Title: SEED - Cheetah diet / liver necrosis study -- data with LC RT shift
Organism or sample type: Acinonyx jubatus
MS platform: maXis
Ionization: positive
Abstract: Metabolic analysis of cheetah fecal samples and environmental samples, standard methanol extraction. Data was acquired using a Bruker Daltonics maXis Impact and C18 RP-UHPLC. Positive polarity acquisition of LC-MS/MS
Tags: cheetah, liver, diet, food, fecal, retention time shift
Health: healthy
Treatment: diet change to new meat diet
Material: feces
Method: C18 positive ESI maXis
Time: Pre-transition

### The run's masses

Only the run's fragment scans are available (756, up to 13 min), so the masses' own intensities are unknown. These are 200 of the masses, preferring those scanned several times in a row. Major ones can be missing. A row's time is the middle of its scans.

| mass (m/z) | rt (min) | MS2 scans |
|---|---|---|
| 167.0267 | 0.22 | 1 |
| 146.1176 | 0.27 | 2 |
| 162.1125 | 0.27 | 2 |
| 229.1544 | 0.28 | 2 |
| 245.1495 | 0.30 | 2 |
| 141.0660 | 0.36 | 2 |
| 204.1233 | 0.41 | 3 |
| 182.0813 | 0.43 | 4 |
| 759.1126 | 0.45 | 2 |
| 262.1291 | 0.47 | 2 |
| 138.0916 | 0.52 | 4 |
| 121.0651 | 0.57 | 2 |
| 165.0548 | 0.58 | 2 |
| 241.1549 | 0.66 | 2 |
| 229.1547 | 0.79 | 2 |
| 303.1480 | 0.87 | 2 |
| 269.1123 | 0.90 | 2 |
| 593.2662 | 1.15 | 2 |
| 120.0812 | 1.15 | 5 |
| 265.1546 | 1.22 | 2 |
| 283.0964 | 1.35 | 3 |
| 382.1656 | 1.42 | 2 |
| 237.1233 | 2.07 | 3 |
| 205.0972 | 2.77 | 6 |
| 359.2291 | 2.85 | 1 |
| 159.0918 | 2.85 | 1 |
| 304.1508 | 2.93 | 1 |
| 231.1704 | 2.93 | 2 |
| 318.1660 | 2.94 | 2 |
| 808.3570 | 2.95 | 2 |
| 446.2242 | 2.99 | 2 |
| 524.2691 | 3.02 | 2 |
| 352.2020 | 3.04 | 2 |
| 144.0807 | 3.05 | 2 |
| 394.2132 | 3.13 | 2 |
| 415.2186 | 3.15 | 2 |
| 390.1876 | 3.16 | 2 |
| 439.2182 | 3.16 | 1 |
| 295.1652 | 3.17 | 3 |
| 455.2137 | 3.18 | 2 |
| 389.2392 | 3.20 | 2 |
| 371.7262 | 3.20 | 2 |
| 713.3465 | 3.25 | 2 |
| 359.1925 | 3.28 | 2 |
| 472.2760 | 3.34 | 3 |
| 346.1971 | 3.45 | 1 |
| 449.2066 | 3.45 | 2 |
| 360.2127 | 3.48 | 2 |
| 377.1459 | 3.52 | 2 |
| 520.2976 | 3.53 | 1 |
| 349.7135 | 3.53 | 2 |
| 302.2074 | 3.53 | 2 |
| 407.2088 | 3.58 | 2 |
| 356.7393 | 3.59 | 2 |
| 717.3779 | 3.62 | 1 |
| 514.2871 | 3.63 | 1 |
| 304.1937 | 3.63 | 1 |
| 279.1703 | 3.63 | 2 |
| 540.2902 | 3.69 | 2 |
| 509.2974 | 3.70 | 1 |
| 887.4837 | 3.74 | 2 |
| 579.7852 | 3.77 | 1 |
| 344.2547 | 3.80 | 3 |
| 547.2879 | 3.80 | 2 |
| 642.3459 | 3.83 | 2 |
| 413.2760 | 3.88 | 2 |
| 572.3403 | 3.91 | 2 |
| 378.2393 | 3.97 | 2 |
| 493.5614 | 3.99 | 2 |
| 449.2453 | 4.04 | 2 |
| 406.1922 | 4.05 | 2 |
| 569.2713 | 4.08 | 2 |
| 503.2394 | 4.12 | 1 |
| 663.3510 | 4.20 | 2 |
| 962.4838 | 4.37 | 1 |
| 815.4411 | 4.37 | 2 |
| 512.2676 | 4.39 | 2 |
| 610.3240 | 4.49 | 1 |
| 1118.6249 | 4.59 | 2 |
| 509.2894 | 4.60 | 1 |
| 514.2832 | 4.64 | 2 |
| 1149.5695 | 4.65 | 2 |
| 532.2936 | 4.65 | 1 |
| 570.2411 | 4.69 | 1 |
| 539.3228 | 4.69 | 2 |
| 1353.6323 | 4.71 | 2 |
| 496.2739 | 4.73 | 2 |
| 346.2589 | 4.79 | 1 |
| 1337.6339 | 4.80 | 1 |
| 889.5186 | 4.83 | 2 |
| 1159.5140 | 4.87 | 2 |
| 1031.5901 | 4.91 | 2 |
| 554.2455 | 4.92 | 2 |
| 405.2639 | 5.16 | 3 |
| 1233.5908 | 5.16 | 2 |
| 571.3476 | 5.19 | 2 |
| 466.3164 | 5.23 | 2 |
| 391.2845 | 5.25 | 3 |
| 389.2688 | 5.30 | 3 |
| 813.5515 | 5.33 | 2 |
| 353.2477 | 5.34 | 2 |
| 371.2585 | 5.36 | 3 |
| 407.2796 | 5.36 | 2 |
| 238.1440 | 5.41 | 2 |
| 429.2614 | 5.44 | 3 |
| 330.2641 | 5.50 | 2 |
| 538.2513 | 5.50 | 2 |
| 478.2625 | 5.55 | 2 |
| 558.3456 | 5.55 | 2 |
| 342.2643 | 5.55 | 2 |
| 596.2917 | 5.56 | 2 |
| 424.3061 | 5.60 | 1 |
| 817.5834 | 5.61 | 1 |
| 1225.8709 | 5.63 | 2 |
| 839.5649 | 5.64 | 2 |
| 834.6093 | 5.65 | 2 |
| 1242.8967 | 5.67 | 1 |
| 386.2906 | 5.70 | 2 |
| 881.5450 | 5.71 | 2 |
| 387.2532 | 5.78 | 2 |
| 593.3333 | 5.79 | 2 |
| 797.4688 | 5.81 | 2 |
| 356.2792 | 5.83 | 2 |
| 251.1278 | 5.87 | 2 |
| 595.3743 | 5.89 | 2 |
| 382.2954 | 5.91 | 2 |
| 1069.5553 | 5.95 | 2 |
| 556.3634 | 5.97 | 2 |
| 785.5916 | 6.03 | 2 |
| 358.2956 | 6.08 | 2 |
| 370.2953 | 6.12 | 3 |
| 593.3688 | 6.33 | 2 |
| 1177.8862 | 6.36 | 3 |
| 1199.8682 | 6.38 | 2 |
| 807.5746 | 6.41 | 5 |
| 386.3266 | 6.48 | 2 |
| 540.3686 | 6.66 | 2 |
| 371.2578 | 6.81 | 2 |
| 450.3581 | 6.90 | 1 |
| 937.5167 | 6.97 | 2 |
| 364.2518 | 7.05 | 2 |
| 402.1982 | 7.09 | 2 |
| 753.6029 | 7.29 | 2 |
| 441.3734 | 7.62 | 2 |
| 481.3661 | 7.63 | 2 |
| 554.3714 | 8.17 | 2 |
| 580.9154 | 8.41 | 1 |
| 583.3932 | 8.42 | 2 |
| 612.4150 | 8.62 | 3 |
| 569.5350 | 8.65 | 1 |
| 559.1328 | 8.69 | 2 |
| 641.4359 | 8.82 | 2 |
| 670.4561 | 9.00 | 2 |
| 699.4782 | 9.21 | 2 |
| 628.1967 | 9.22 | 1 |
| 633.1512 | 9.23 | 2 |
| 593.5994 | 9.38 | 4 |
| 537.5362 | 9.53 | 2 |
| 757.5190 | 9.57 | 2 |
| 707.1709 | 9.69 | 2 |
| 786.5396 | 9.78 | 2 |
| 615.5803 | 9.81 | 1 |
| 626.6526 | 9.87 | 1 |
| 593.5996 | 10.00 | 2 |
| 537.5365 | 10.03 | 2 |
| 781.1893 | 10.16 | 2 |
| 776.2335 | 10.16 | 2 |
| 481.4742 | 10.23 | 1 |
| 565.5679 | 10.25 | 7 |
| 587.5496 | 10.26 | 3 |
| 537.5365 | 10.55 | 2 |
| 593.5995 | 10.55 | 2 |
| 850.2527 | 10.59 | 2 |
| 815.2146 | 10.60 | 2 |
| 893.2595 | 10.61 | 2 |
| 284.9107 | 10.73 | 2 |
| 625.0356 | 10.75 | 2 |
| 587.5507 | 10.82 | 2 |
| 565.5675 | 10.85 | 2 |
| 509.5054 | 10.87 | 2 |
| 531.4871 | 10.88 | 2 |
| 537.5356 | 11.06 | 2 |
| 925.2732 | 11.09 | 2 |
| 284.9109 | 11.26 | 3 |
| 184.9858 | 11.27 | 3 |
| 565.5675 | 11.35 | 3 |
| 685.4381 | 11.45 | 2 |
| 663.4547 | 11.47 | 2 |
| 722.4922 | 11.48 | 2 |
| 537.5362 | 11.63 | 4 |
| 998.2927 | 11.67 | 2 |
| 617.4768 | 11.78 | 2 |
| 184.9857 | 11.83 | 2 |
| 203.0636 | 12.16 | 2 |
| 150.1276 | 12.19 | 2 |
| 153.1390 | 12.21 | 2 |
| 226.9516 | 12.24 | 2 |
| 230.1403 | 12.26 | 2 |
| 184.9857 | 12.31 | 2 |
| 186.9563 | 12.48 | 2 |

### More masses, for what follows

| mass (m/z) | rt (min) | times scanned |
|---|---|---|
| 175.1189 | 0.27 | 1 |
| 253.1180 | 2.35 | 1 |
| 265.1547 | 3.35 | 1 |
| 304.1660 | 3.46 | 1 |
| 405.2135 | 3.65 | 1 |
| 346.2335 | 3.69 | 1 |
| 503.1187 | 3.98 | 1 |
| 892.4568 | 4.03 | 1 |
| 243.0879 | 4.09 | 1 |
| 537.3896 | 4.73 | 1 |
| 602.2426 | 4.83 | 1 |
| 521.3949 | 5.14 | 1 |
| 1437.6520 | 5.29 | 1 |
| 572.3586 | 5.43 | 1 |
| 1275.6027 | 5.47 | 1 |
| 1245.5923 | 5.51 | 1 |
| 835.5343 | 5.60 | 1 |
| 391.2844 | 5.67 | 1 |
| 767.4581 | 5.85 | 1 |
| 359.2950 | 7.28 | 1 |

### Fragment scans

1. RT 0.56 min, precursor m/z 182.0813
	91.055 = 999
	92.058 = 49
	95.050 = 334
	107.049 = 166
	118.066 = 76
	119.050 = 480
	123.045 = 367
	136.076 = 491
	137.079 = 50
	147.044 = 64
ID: Putatively Tyrosine (C9H11NO3, [M+H]+): NC(Cc1ccc(O)cc1)C(=O)O. (Organic acids and derivatives > Carboxylic acids and derivatives).
Fragment ions:
- 91.055 C7H7+ benzyl/tropylium
- 95.050 C6H7O+ (*c1ccc(O)cc1)
- 107.049 C7H7O+ hydroxybenzyl
- 118.066 C8H8N+ (CH2O2 + H2O lost)
- 119.050 C8H7O+ (CH5NO2 lost)
- 123.045 C7H7O2+ (C2H5NO lost)
- 136.076 C8H10NO+ tyrosine immonium
- 147.044 C9H7O2+ (H2O + NH3 lost)

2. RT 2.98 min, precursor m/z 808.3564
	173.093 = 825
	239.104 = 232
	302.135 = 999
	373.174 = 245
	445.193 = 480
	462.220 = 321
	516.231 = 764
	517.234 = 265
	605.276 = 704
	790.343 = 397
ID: Tentatively CC(=O)NC1C(O)OC(CO)C(O)C1OC(C)C(=O)NC(C)C(=O)NC(CCC(=O)NC(CCCC(N)C(=O)O)C(=O)NC(C)C(=O)NC(C)C(=O)O)C(=O)O or a related isomer (C32H53N7O17, [M+H]+). Class: Polypeptides.
Fragment ions:
- 173.093 C7H13N2O3+
- 302.135 C12H20N3O6+
- 373.174 C17H27NO8+•
- 462.220 C18H32N5O9+
- 605.276 C23H45N2O16+

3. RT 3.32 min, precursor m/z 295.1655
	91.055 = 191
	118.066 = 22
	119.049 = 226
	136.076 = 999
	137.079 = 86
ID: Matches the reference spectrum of H-Tyr-Leu-OH. Formula C15H22N2O4, ion [M+H]+, structure C(C)(C)CC(NC(=O)C(N)Cc1ccc(O)cc1)C(=O)O. Alternative with the same formula: H-Tyr-Ile-OH (CCC(C)C(NC(=O)C(N)Cc1ccc(O)cc1)C(=O)O). Class: Organic acids and derivatives / Carboxylic acids and derivatives.
Fragment ions:
- 91.055 C7H7+
- 119.049 C8H7O+ (C7H16N2O3 lost)
- 136.076 C8H10NO+ (C7H13NO3 lost)

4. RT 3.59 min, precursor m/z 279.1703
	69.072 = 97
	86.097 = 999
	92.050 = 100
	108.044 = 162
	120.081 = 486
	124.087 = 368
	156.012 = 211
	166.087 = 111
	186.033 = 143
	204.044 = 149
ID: Tentatively H-Ile-Phe, CCC(C)C(N)C(=O)NC(Cc1ccccc1)C(=O)O or a related isomer (C15H22N2O3, [M+H]+). Class: Carboxylic acids and derivatives.
Fragment ions:
- 86.097 C5H12N+ (C10H11NO3 lost)
- 92.050 C6H6N+ (C9H17NO3 lost)
- 108.044 C6H6NO+ (C9H17NO2 lost)
- 120.081 C8H10N+ (C7H13NO3 lost)
- 166.087 C9H12NO2+ (C6H11NO lost)
Ranked candidates for C15H22N2O3 [M+H]+:
- H-Ile-Phe, CCC(C)C(N)C(=O)NC(Cc1ccccc1)C(=O)O: 0.27
- H-Leu-Phe-OH, CC(C)CC(N)C(=O)NC(Cc1ccccc1)C(=O)O: 0.07
- something else: 0.66

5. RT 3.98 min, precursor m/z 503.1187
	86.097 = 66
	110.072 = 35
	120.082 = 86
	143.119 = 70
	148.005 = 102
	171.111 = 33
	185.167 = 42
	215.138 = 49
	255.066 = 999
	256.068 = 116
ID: Likely Malonyldaidzin, O=C(O)CC(=O)OCC1OC(Oc2ccc3c(=O)c(-c4ccc(O)cc4)coc3c2)C(O)C(O)C1O or a close isomer (C24H22O12, [M+H]+). Class: Isoflavonoids.
Fragment ions:
- 255.066 C15H11O4+
Ranked candidates for C24H22O12 [M+H]+:
- Malonyldaidzin, O=C(O)CC(=O)OCC1OC(Oc2ccc3c(=O)c(-c4ccc(O)cc4)coc3c2)C(O)C(O)C1O: 0.27
- something else: 0.73

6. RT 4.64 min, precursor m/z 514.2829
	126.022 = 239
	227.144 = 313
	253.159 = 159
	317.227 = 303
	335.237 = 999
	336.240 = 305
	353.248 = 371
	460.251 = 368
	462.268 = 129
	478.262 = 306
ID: Likely 7-oxo-taurodeoxycholate, CC(CCC(=O)NCCS(=O)(=O)O)C1CCC2C3C(=O)CC4CC(O)CCC4(C)C3CC(O)C12C (C26H43NO7S, [M+H]+). Class: Steroids and steroid derivatives.
Fragment ions:
- 126.022 C2H8NO3S+
- 227.144 C16H19O+
- 253.159 C18H21O+
- 317.227 C24H29+
- 335.237 C24H31O+
- 353.248 C24H33O2+
- 460.251 C26H38NO4S+ (3 H2O lost)
- 478.262 C26H40NO5S+ (2 H2O lost)
Ranked candidates for C26H43NO7S [M+H]+:
- 7-oxo-taurodeoxycholate, CC(CCC(=O)NCCS(=O)(=O)O)C1CCC2C3C(=O)CC4CC(O)CCC4(C)C3CC(O)C12C: 0.70
- something else: 0.30

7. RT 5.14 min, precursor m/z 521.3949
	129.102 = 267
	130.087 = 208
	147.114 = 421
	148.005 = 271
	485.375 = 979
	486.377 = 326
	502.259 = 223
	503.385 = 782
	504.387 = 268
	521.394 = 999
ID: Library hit: Lys-DCA; C30H52N2O5; [M+H]+; CC(CCC(=O)NC(CCCCN)C(=O)O)C1CCC2C3CCC4CC(O)CCC4(C)C3CC(O)C12C. Could also be Lys-CDCA (CC(CCC(=O)NC(CCCCN)C(=O)O)C1CCC2C3C(O)CC4CC(O)CCC4(C)C3CCC12C).
Fragment ions:
- 129.102 C6H13N2O+
- 130.087 C6H12NO2+
- 485.375 C30H49N2O3+ (2 H2O lost)
- 503.385 C30H51N2O4+ (H2O lost)
- 521.394 C30H53N2O5+ precursor

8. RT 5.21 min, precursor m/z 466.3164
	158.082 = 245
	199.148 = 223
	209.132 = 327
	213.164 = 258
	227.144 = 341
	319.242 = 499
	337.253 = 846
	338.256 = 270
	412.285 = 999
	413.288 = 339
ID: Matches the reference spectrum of glycocholic acid. Formula C26H43NO6, ion [M+H]+, structure CC(CCC(O)=NCC(=O)O)C1CCC2C3C(O)CC4CC(O)CCC4(C)C3CC(O)C12C. Class: Lipids and lipid-like molecules > Steroids and steroid derivatives.
Fragment ions:
- 158.082 C7H12NO3+ (*C(C)CCC(O)=NCC(=O)O)
- 199.148 C15H19+
- 209.132 C16H17+
- 213.164 C16H21+
- 227.144 C16H19O+
- 319.242 C24H31+
- 337.253 C24H33O+
- 412.285 C26H38NO3+ (3 H2O lost)

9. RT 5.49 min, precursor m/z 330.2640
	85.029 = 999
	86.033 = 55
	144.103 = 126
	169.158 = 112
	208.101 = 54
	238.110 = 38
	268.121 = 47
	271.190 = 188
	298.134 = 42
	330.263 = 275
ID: CAR 11:0, C18H35NO4, [M+H]+; acylcarnitine by its class-specific fragments. Branching and the place of the chain on the backbone are not determined.
Fragment ions:
- 85.029 C4H5O2+
- 271.190 C15H27O4+ (C3H9N lost)
- 330.263 C18H36NO4+ precursor

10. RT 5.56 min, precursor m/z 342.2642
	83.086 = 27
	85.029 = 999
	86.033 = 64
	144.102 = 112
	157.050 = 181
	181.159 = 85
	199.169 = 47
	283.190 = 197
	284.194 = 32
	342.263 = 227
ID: Fragments are those of a acylcarnitine. Mass fits CAR 12:1, C19H35NO4, as [M+H]+. Double-bond position and branching are not determined.
Fragment ions:
- 85.029 C4H5O2+
- 144.102 C7H14NO2+ (C12H22O2 lost)
- 157.050 C7H9O4+ (C12H27N lost)
- 181.159 C12H21O+ (C7H15NO3 lost)
- 199.169 C12H23O2+ (C7H13NO2 lost)
- 283.190 C16H27O4+ (C3H9N lost)
- 342.263 C19H36NO4+ precursor

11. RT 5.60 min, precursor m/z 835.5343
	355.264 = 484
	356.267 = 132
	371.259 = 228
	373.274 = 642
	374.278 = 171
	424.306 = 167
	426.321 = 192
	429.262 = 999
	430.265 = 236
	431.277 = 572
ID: Tentatively 3-Dehydrocholic acid, CC(CCC(=O)O)C1CCC2C3C(O)CC4CC(=O)CCC4(C)C3CC(O)C12C or a related isomer (C24H38O5, [2M+Na]+). Another ion of the same compound would help confirm this.
Fragment ions:
- 355.264 C24H35O2+
- 371.259 C24H35O3+
- 373.274 C24H37O3+
- 429.262 C24H38NaO5+
- 431.277 C24H40NaO5+

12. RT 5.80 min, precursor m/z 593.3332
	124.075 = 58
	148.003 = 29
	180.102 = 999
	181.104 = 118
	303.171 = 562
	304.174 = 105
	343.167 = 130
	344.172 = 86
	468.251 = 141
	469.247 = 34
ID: [M+H]+ of C33H44N4O6; best candidate, uncertain: Urobilinogen, CCC1=C(C)C(Cc2[nH]c(Cc3[nH]c(CC4NC(=O)C(C)=C4CC)c(C)c3CCC(=O)O)c(CCC(=O)O)c2C)NC1=O. Class: Tetrapyrroles and derivatives.
Fragment ions:
- 124.075 C7H10NO+
- 180.102 C10H14NO2+
- 303.171 C17H23N2O3+
- 468.251 C26H34N3O5+ (C7H11NO lost)
Ranked candidates for C33H44N4O6 [M+H]+:
- Urobilinogen, CCC1=C(C)C(Cc2[nH]c(Cc3[nH]c(CC4NC(=O)C(C)=C4CC)c(C)c3CCC(=O)O)c(CCC(=O)O)c2C)NC1=O: 0.69
- CCC1=C(C)C(Cc2[nH]c(Cc3[nH]c(CC4NC(=O)C(CC)=C4C)c(C)c3CCC(=O)O)c(CCC(=O)O)c2C)NC1=O: 0.06
- something else: 0.25

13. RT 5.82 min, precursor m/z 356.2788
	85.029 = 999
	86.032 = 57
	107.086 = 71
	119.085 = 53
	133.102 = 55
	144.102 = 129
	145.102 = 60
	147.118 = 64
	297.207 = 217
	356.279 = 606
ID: [M+H]+ of CAR 13:1, C20H37NO4 (rule-based lipid annotation).
Fragment ions:
- 85.029 C4H5O2+
- 107.086 C8H11+
- 119.085 C9H11+
- 133.102 C10H13+
- 144.102 C7H14NO2+
- 145.102 C11H13+
- 147.118 C11H15+
- 297.207 C17H29O4+ (C3H9N lost)
- 356.279 C20H38NO4+ precursor

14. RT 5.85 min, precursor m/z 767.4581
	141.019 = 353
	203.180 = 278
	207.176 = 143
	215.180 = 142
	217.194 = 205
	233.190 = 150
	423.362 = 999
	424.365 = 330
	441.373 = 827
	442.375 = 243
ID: Likely Soyasaponin IV, CC1(C)CC(O)C2(C)CCC3(C)C(=CCC4C5(C)CCC(OC6OC(C(=O)O)C(O)C(O)C6OC6OCC(O)C(O)C6O)C(C)(CO)C5CCC43C)C2C1 or a close isomer (C41H66O13, [M+H]+).
Fragment ions:
- 141.019 C6H5O4+
- 203.180 C15H23+
- 215.180 C16H23+
- 217.194 C16H25+
- 233.190 C16H25O+
- 423.362 C30H47O+
- 441.373 C30H49O2+
Ranked candidates for C41H66O13 [M+H]+:
- Soyasaponin IV, CC1(C)CC(O)C2(C)CCC3(C)C(=CCC4C5(C)CCC(OC6OC(C(=O)O)C(O)C(O)C6OC6OCC(O)C(O)C6O)C(C)(CO)C5CCC43C)C2C1: 0.31
- CC1(C)CC(O)C2(C)CCC3(C)C(=CCC4C5(C)CCC(OC6OC(C(=O)O)C(O)C(O)C6OC6OC(CO)C(O)C6O)C(C)(CO)C5CCC43C)C2C1: 0.05
- something else: 0.64

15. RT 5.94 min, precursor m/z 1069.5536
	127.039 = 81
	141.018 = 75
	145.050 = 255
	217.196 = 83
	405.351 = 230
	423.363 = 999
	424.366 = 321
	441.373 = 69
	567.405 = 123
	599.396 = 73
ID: Likely Soyasaponin bg, CC1=C(O)C(=O)CC(OC2CC(C)(C)CC3C4=CCC5C6(C)CCC(OC7OC(C(=O)O)C(O)C(O)C7OC7OC(CO)C(O)C(O)C7OC7OC(C)C(O)C(O)C7O)C(C)(CO)C6CCC5(C)C4(C)CCC23C)O1 or a close isomer (C54H84O21, [M+H]+).
Fragment ions:
- 127.039 C6H7O3+
- 141.018 C6H5O4+
- 145.050 C6H9O4+
- 217.196 C16H25+
- 423.363 C30H47O+
- 441.373 C30H49O2+
- 599.396 C36H55O7+

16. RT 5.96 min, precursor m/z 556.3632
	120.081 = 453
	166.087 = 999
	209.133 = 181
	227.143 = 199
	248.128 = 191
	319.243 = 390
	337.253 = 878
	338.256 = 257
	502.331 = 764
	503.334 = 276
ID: [M+H]+, C33H49NO6, CC(CCC(=O)NC(Cc1ccccc1)C(=O)O)C1CCC2C3C(O)CC4CC(O)CCC4(C)C3CC(O)C12C, Phe-CA [level 2].
Fragment ions:
- 120.081 C8H10N+ phenylalanine immonium
- 166.087 C9H12NO2+ (*NC(Cc1ccccc1)C(=O)O)
- 209.133 C16H17+
- 227.143 C16H19O+
- 248.128 C14H18NO3+ (*C(C)CCC(=O)NC(Cc1ccccc1)C(=O)O)
- 319.243 C24H31+
- 337.253 C24H33O+
- 502.331 C33H44NO3+ (3 H2O lost)

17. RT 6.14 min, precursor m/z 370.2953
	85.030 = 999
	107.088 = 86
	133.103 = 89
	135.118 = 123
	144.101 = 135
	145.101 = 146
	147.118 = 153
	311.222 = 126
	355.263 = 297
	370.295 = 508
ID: CAR 14:1, C21H39NO4, [M+H]+; acylcarnitine by its class-specific fragments.
Fragment ions:
- 85.030 C4H5O2+
- 135.118 C10H15+
- 144.101 C7H14NO2+
- 145.101 C11H13+
- 147.118 C11H15+
- 311.222 C18H31O4+ (C3H9N lost)
- 370.295 C21H40NO4+ precursor

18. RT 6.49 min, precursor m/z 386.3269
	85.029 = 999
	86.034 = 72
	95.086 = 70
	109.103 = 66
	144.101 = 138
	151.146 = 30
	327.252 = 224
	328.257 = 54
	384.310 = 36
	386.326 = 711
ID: [M+H]+ of CAR 15:0, C22H43NO4 (rule-based lipid annotation).
Fragment ions:
- 85.029 C4H5O2+
- 95.086 C7H11+
- 144.101 C7H14NO2+
- 386.326 C22H44NO4+ precursor

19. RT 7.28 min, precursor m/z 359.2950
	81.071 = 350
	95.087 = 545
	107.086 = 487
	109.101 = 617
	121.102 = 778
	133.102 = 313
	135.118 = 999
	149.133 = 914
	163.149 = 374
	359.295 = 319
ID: [M+H-H2O]+ of C24H40O3; best candidate, uncertain: Lithocholic acid, CC(CCC(=O)O)C1CCC2C3CCC4CC(O)CCC4(C)C3CCC12C. Class: Steroids and steroid derivatives.
Fragment ions:
- 107.086 C8H11+
- 109.101 C8H13+
- 121.102 C9H13+
- 133.102 C10H13+
- 135.118 C10H15+
- 149.133 C11H17+
- 163.149 C12H19+ (C12H20O2 lost)
- 359.295 C24H39O2+ precursor
Ranked candidates for C24H40O3 [M+H-H2O]+:
- Lithocholic acid, CC(CCC(=O)O)C1CCC2C3CCC4CC(O)CCC4(C)C3CCC12C: 0.60
- CC(CCC(=O)O)C1CCC2C3CCC4CCCC(O)C4(C)C3CCC12C: 0.04
- 7alpha-Hydroxy-5beta-cholan-24-oic Acid, CC(CCC(=O)O)C1CCC2C3C(O)CC4CCCCC4(C)C3CCC12C: 0.03
- something else: 0.33

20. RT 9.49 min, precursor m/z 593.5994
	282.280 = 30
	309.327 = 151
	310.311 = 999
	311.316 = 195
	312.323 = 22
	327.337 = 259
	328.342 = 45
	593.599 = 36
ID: Likely CCCCCCCCCCCCCCCCCC(=O)NCCNC(=O)CCCCCCCCCCCCCCCCC or a close isomer (C38H76N2O2, [M+H]+). Class: Fatty Acyls.
Fragment ions:
- 309.327 C20H41N2+
- 310.311 C20H40NO+
- 327.337 C20H43N2O+
- 593.599 C38H77N2O2+ precursor

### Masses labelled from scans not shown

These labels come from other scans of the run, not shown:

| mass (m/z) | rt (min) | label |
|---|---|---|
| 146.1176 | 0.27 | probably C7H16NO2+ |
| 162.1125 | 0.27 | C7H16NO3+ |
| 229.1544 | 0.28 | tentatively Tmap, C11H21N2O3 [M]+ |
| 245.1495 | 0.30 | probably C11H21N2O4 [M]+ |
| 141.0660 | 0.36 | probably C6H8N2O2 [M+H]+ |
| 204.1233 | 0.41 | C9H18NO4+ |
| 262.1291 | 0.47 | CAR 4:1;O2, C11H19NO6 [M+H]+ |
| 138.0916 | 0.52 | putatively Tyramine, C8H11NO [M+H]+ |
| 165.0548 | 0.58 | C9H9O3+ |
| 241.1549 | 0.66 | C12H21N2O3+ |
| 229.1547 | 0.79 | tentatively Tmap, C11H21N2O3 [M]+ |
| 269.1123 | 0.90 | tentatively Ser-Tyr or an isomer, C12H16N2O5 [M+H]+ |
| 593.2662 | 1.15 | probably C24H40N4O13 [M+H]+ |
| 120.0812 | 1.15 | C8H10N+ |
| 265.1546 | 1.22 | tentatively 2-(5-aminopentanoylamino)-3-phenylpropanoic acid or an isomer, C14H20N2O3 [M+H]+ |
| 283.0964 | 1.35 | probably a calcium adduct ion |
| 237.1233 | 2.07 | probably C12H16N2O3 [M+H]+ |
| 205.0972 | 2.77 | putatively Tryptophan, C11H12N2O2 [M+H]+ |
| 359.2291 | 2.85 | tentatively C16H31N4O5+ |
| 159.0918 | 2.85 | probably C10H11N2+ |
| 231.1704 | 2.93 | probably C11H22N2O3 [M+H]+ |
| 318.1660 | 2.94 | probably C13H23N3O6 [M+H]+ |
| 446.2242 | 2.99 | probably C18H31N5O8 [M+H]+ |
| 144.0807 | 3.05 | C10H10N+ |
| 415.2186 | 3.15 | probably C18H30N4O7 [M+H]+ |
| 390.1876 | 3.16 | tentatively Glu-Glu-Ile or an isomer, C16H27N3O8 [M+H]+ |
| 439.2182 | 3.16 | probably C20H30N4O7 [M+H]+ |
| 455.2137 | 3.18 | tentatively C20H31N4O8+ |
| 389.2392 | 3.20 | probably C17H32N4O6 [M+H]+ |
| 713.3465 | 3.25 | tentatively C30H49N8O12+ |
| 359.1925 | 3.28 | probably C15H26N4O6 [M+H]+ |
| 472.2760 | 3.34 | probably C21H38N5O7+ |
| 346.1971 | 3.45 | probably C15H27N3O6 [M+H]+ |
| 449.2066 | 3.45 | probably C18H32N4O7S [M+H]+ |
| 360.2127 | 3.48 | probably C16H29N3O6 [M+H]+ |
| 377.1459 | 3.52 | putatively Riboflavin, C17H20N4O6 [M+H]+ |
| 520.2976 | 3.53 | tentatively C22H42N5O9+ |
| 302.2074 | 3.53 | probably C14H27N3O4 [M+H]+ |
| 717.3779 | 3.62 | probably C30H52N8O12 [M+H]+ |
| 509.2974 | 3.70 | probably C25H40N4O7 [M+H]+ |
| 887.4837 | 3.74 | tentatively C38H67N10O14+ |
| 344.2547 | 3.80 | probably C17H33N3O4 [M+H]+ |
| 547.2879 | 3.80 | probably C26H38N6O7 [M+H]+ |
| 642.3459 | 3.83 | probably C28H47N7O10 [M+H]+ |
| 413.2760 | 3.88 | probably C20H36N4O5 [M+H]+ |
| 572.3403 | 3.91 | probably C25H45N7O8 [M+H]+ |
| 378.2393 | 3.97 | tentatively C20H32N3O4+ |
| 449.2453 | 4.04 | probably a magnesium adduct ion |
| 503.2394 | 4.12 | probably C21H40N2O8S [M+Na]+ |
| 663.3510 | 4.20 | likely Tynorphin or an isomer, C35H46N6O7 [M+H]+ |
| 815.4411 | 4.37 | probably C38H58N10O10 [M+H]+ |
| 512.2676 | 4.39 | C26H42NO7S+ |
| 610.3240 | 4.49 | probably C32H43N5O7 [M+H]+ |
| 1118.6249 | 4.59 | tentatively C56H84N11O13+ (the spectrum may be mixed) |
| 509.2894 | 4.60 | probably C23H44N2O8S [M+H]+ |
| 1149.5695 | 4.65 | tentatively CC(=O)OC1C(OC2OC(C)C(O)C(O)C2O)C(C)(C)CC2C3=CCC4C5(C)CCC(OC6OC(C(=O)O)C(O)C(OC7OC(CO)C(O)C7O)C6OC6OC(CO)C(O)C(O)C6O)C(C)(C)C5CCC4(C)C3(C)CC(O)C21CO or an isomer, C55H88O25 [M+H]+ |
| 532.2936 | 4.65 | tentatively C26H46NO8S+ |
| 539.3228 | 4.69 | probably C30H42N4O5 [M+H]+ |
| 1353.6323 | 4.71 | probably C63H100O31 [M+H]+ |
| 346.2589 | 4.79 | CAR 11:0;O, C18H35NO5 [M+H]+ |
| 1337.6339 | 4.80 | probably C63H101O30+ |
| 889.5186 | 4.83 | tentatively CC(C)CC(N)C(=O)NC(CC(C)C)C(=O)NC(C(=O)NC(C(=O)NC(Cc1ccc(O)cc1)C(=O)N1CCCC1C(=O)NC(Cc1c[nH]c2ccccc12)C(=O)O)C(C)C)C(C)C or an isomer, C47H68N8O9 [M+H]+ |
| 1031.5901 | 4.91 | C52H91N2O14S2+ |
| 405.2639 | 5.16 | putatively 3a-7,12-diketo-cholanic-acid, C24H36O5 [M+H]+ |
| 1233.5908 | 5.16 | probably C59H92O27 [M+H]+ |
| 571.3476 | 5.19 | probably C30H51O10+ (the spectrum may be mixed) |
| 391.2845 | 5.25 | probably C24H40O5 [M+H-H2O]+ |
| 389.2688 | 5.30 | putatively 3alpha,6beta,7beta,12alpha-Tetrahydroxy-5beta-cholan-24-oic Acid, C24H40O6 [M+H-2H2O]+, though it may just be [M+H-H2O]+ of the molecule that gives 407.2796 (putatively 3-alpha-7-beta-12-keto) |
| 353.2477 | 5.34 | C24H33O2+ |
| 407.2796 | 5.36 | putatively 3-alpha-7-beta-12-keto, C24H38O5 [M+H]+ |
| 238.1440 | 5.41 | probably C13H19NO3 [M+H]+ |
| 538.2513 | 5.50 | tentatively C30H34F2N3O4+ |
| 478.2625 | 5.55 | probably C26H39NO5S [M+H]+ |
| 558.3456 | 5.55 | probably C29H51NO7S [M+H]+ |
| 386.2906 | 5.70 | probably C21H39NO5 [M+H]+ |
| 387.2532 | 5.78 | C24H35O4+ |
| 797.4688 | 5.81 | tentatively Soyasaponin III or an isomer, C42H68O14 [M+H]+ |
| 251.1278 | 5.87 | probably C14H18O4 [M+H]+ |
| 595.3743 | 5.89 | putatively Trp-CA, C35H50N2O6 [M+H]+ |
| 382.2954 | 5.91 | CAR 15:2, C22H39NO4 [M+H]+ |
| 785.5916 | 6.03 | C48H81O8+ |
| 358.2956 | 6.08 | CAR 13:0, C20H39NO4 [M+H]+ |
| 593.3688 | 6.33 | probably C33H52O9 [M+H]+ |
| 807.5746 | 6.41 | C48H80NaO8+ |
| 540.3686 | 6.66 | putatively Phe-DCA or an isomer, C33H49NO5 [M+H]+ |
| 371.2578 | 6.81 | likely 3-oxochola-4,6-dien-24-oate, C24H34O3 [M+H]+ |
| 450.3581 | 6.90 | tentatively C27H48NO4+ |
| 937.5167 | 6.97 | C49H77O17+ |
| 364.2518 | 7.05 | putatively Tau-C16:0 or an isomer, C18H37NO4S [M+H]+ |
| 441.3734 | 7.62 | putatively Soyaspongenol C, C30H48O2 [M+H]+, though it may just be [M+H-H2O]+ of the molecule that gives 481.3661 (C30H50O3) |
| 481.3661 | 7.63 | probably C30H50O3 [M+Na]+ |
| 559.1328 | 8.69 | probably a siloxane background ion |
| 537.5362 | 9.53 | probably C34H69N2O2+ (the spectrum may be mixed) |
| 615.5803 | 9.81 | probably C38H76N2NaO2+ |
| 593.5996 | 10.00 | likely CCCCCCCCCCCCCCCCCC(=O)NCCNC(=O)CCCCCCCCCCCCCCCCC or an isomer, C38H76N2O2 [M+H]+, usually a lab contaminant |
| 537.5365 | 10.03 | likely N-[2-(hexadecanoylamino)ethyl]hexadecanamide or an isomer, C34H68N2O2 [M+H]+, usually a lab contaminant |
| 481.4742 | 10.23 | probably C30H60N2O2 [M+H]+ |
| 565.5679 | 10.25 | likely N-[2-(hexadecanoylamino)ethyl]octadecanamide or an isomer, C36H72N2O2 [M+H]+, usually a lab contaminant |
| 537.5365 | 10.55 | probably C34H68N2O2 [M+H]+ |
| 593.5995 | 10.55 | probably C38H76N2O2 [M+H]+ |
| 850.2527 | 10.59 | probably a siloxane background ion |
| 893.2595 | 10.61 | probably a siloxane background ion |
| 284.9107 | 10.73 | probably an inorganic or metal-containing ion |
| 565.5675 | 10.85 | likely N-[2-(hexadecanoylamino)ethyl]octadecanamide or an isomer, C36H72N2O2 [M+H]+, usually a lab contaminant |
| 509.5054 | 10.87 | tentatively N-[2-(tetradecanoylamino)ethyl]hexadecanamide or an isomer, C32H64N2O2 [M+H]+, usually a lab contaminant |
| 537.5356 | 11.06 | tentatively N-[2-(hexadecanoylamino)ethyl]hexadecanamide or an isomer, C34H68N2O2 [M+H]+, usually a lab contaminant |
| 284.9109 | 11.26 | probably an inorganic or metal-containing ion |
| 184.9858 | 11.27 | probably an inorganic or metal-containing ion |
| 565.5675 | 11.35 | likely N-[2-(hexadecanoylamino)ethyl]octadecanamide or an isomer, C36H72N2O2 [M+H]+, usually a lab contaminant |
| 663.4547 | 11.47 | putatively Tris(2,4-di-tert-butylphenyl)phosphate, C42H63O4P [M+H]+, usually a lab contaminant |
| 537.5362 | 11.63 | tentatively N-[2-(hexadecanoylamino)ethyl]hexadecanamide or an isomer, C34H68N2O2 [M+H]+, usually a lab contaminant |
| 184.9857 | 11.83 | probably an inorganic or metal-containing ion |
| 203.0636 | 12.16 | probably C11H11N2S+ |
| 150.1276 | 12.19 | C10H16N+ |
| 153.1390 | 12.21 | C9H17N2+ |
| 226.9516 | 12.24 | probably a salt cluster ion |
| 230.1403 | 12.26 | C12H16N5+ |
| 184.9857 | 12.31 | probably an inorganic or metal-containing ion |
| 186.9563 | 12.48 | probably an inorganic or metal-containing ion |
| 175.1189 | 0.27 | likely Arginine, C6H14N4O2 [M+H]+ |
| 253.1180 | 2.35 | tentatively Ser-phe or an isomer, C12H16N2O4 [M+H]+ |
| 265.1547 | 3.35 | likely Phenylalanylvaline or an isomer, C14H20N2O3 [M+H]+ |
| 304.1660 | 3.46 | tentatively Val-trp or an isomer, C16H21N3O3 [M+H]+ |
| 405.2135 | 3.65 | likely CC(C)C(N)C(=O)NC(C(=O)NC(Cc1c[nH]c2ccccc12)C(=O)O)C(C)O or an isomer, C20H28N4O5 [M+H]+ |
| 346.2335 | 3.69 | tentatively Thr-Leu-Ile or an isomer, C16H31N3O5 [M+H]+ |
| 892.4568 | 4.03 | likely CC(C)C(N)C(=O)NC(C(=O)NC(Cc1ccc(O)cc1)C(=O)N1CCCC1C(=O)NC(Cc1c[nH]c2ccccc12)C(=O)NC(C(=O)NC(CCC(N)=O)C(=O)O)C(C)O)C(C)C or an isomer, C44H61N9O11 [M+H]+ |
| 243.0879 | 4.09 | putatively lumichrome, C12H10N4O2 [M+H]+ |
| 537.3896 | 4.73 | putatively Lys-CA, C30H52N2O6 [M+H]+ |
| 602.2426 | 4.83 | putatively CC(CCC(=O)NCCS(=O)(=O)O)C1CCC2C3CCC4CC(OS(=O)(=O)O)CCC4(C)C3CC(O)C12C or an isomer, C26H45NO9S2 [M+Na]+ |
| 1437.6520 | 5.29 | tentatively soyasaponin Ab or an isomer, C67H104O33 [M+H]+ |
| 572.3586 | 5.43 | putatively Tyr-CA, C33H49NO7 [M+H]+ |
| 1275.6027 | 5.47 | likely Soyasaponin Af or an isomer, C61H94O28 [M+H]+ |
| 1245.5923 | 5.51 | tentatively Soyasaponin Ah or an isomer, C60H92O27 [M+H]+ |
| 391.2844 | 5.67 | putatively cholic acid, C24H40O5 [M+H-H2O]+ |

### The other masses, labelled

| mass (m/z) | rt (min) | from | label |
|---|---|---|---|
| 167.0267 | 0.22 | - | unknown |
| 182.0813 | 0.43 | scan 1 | putatively Tyrosine, C9H11NO3 [M+H]+ |
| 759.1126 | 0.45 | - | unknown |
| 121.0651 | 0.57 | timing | probably [M+H-NH3]+ of the molecule that gives 138.0916 (putatively Tyramine) |
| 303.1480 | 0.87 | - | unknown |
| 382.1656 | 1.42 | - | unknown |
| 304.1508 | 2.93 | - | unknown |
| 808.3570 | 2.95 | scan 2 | tentatively CC(=O)NC1C(O)OC(CO)C(O)C1OC(C)C(=O)NC(C)C(=O)NC(CCC(=O)NC(CCCC(N)C(=O)O)C(=O)NC(C)C(=O)NC(C)C(=O)O)C(=O)O or an isomer, C32H53N7O17 [M+H]+ |
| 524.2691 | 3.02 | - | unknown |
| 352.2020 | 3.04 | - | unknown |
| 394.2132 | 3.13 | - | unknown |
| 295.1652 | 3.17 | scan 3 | putatively H-Tyr-Leu-OH or an isomer, C15H22N2O4 [M+H]+ |
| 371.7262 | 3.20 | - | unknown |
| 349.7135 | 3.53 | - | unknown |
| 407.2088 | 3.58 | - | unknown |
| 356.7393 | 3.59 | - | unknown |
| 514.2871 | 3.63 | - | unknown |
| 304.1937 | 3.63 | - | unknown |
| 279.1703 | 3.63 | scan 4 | tentatively H-Ile-Phe or an isomer, C15H22N2O3 [M+H]+ |
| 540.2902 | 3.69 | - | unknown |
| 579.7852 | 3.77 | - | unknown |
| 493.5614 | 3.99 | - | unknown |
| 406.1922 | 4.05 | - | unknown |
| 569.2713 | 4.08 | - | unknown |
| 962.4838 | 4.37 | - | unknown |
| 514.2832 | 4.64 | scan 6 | likely 7-oxo-taurodeoxycholate, C26H43NO7S [M+H]+ |
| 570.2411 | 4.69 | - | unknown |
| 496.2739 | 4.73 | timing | probably [M+H-H2O]+ of the molecule that gives 514.2832 (likely 7-oxo-taurodeoxycholate) |
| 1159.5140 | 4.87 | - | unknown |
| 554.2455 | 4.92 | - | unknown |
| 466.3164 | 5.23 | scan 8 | putatively glycocholic acid, C26H43NO6 [M+H]+ |
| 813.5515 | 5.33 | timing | probably [2M+H]+ of the molecule that gives 407.2796 (putatively 3-alpha-7-beta-12-keto) |
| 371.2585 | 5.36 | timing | probably [M+H-2H2O]+ of the molecule that gives 407.2796 (putatively 3-alpha-7-beta-12-keto) |
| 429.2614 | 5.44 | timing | probably [M+Na]+ of the molecule that gives 407.2796 (putatively 3-alpha-7-beta-12-keto) |
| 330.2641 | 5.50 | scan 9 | CAR 11:0, C18H35NO4 [M+H]+ |
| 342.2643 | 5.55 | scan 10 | CAR 12:1, C19H35NO4 [M+H]+ |
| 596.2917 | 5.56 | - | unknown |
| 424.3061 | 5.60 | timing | probably [M+NH4]+ of the molecule that gives 835.5343 (tentatively 3-Dehydrocholic acid or an isomer) |
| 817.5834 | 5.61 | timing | probably [2M+H]+ of the molecule that gives 391.2844 (putatively cholic acid) |
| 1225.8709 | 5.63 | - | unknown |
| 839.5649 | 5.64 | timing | probably [2M+Na]+ of the molecule that gives 391.2844 (putatively cholic acid) |
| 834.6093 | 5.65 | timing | probably [2M+NH4]+ of the molecule that gives 391.2844 (putatively cholic acid) |
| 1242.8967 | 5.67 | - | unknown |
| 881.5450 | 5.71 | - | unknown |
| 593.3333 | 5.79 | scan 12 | tentatively Urobilinogen, C33H44N4O6 [M+H]+ |
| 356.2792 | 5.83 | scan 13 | CAR 13:1, C20H37NO4 [M+H]+ |
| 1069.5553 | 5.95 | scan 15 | likely Soyasaponin bg or an isomer, C54H84O21 [M+H]+ |
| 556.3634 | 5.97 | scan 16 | putatively Phe-CA, C33H49NO6 [M+H]+ |
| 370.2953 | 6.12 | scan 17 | CAR 14:1, C21H39NO4 [M+H]+ |
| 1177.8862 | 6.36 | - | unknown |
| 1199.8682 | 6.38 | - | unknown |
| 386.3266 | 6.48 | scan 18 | CAR 15:0, C22H43NO4 [M+H]+ |
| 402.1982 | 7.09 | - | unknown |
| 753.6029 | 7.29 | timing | probably [2M+H]+ of the molecule that gives 359.2950 (tentatively Lithocholic acid) |
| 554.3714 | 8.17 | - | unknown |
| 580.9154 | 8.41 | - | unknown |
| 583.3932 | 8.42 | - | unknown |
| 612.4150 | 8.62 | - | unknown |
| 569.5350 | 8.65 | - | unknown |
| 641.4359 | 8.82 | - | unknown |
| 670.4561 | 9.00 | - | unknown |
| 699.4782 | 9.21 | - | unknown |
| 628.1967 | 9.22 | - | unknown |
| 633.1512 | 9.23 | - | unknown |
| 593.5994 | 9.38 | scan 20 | likely CCCCCCCCCCCCCCCCCC(=O)NCCNC(=O)CCCCCCCCCCCCCCCCC or an isomer, C38H76N2O2 [M+H]+, usually a lab contaminant |
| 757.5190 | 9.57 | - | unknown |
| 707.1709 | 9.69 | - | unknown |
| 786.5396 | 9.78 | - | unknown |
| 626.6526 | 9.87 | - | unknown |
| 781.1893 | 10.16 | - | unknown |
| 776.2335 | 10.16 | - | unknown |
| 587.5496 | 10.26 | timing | probably [M+Na]+ of the molecule that gives 565.5679 (likely N-[2-(hexadecanoylamino)ethyl]octadecanamide or an isomer), usually a lab contaminant |
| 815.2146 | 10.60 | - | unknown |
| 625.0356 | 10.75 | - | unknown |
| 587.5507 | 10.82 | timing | probably [M+Na]+ of the molecule that gives 565.5675 (likely N-[2-(hexadecanoylamino)ethyl]octadecanamide or an isomer), usually a lab contaminant |
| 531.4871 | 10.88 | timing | probably [M+Na]+ of the molecule that gives 509.5054 (C32H64N2O2), usually a lab contaminant |
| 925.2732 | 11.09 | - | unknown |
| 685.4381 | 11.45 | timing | probably [M+Na]+ of the molecule that gives 663.4547 (putatively Tris(2,4-di-tert-butylphenyl)phosphate), usually a lab contaminant |
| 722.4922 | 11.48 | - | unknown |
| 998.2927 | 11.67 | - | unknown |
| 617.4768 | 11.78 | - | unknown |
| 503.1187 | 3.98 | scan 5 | likely Malonyldaidzin or an isomer, C24H22O12 [M+H]+ |
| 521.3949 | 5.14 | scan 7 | putatively Lys-DCA or an isomer, C30H52N2O5 [M+H]+ |
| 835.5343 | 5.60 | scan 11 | tentatively 3-Dehydrocholic acid or an isomer, C24H38O5 [2M+Na]+ |
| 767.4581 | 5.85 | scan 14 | likely Soyasaponin IV or an isomer, C41H66O13 [M+H]+ |
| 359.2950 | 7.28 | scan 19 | tentatively Lithocholic acid, C24H40O3 [M+H-H2O]+ |

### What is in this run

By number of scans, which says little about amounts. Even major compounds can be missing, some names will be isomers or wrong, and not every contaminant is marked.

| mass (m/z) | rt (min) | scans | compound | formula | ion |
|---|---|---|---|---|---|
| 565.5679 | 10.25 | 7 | likely N-[2-(hexadecanoylamino)ethyl]octadecanamide or an isomer, usually a lab contaminant | C36H72N2O2 | [M+H]+ |
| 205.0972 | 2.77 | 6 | putatively Tryptophan | C11H12N2O2 | [M+H]+ |
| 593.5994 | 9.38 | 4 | likely CCCCCCCCCCCCCCCCCC(=O)NCCNC(=O)CCCCCCCCCCCCCCCCC or an isomer, usually a lab contaminant | C38H76N2O2 | [M+H]+ |
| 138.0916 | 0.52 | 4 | putatively Tyramine | C8H11NO | [M+H]+ |
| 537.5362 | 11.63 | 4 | tentatively N-[2-(hexadecanoylamino)ethyl]hexadecanamide or an isomer, usually a lab contaminant | C34H68N2O2 | [M+H]+ |
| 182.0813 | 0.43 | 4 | putatively Tyrosine | C9H11NO3 | [M+H]+ |
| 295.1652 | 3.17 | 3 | putatively H-Tyr-Leu-OH or an isomer | C15H22N2O4 | [M+H]+ |
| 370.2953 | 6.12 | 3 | CAR 14:1 | C21H39NO4 | [M+H]+ |
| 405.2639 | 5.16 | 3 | putatively 3a-7,12-diketo-cholanic-acid | C24H36O5 | [M+H]+ |
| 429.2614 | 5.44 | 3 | putatively 3-alpha-7-beta-12-keto | C24H38O5 | probably [M+Na]+ |
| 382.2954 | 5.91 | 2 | CAR 15:2 | C22H39NO4 | [M+H]+ |
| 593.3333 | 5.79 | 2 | tentatively Urobilinogen | C33H44N4O6 | [M+H]+ |
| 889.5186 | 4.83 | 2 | tentatively CC(C)CC(N)C(=O)NC(CC(C)C)C(=O)NC(C(=O)NC(C(=O)NC(Cc1ccc(O)cc1)C(=O)N1CCCC1C(=O)NC(Cc1c[nH]c2ccccc12)C(=O)O)C(C)C)C(C)C or an isomer | C47H68N8O9 | [M+H]+ |
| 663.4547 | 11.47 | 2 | putatively Tris(2,4-di-tert-butylphenyl)phosphate, usually a lab contaminant | C42H63O4P | [M+H]+ |
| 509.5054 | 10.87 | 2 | tentatively N-[2-(tetradecanoylamino)ethyl]hexadecanamide or an isomer, usually a lab contaminant | C32H64N2O2 | [M+H]+ |
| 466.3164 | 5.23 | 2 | putatively glycocholic acid | C26H43NO6 | [M+H]+ |
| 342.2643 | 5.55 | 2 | CAR 12:1 | C19H35NO4 | [M+H]+ |
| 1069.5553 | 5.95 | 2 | likely Soyasaponin bg or an isomer | C54H84O21 | [M+H]+ |
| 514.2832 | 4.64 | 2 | likely 7-oxo-taurodeoxycholate | C26H43NO7S | [M+H]+ |
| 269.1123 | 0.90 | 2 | tentatively Ser-Tyr or an isomer | C12H16N2O5 | [M+H]+ |
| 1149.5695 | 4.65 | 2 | tentatively CC(=O)OC1C(OC2OC(C)C(O)C(O)C2O)C(C)(C)CC2C3=CCC4C5(C)CCC(OC6OC(C(=O)O)C(O)C(OC7OC(CO)C(O)C7O)C6OC6OC(CO)C(O)C(O)C6O)C(C)(C)C5CCC4(C)C3(C)CC(O)C21CO or an isomer | C55H88O25 | [M+H]+ |
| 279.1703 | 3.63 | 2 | tentatively H-Ile-Phe or an isomer | C15H22N2O3 | [M+H]+ |
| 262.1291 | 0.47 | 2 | CAR 4:1;O2 | C11H19NO6 | [M+H]+ |
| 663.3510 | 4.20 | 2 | likely Tynorphin or an isomer | C35H46N6O7 | [M+H]+ |
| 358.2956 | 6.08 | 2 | CAR 13:0 | C20H39NO4 | [M+H]+ |
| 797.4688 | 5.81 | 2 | tentatively Soyasaponin III or an isomer | C42H68O14 | [M+H]+ |
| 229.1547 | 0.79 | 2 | tentatively Tmap | C11H21N2O3 | [M]+ |
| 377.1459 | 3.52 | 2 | putatively Riboflavin | C17H20N4O6 | [M+H]+ |
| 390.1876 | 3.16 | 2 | tentatively Glu-Glu-Ile or an isomer | C16H27N3O8 | [M+H]+ |
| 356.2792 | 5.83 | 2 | CAR 13:1 | C20H37NO4 | [M+H]+ |
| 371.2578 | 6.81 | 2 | likely 3-oxochola-4,6-dien-24-oate | C24H34O3 | [M+H]+ |
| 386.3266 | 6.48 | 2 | CAR 15:0 | C22H43NO4 | [M+H]+ |
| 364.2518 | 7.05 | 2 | putatively Tau-C16:0 or an isomer | C18H37NO4S | [M+H]+ |
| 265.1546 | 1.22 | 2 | tentatively 2-(5-aminopentanoylamino)-3-phenylpropanoic acid or an isomer | C14H20N2O3 | [M+H]+ |
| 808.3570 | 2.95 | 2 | tentatively CC(=O)NC1C(O)OC(CO)C(O)C1OC(C)C(=O)NC(C)C(=O)NC(CCC(=O)NC(CCCC(N)C(=O)O)C(=O)NC(C)C(=O)NC(C)C(=O)O)C(=O)O or an isomer | C32H53N7O17 | [M+H]+ |
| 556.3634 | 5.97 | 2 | putatively Phe-CA | C33H49NO6 | [M+H]+ |
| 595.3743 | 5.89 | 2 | putatively Trp-CA | C35H50N2O6 | [M+H]+ |
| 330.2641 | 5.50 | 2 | CAR 11:0 | C18H35NO4 | [M+H]+ |
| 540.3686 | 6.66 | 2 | putatively Phe-DCA or an isomer | C33H49NO5 | [M+H]+ |
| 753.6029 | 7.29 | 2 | tentatively Lithocholic acid | C24H40O3 | probably [2M+H]+ |
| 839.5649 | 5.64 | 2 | putatively cholic acid | C24H40O5 | probably [2M+Na]+ |
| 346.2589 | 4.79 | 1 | CAR 11:0;O | C18H35NO5 | [M+H]+ |
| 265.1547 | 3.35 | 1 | likely Phenylalanylvaline or an isomer | C14H20N2O3 | [M+H]+ |
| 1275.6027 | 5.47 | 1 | likely Soyasaponin Af or an isomer | C61H94O28 | [M+H]+ |
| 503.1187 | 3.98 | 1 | likely Malonyldaidzin or an isomer | C24H22O12 | [M+H]+ |
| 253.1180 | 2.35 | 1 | tentatively Ser-phe or an isomer | C12H16N2O4 | [M+H]+ |
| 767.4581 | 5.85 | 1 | likely Soyasaponin IV or an isomer | C41H66O13 | [M+H]+ |
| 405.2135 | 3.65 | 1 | likely CC(C)C(N)C(=O)NC(C(=O)NC(Cc1c[nH]c2ccccc12)C(=O)O)C(C)O or an isomer | C20H28N4O5 | [M+H]+ |
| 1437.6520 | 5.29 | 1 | tentatively soyasaponin Ab or an isomer | C67H104O33 | [M+H]+ |
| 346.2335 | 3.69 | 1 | tentatively Thr-Leu-Ile or an isomer | C16H31N3O5 | [M+H]+ |
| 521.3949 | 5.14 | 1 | putatively Lys-DCA or an isomer | C30H52N2O5 | [M+H]+ |
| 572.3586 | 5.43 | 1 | putatively Tyr-CA | C33H49NO7 | [M+H]+ |
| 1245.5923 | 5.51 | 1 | tentatively Soyasaponin Ah or an isomer | C60H92O27 | [M+H]+ |
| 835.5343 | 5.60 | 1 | tentatively 3-Dehydrocholic acid or an isomer | C24H38O5 | [2M+Na]+ |
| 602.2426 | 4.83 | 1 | putatively CC(CCC(=O)NCCS(=O)(=O)O)C1CCC2C3CCC4CC(OS(=O)(=O)O)CCC4(C)C3CC(O)C12C or an isomer | C26H45NO9S2 | [M+Na]+ |
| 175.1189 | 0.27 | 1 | likely Arginine | C6H14N4O2 | [M+H]+ |
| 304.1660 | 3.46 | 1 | tentatively Val-trp or an isomer | C16H21N3O3 | [M+H]+ |
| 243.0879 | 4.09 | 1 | putatively lumichrome | C12H10N4O2 | [M+H]+ |
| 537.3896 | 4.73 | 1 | putatively Lys-CA | C30H52N2O6 | [M+H]+ |
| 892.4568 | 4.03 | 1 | likely CC(C)C(N)C(=O)NC(C(=O)NC(Cc1ccc(O)cc1)C(=O)N1CCCC1C(=O)NC(Cc1c[nH]c2ccccc12)C(=O)NC(C(=O)NC(CCC(N)=O)C(=O)O)C(C)O)C(C)C or an isomer | C44H61N9O11 | [M+H]+ |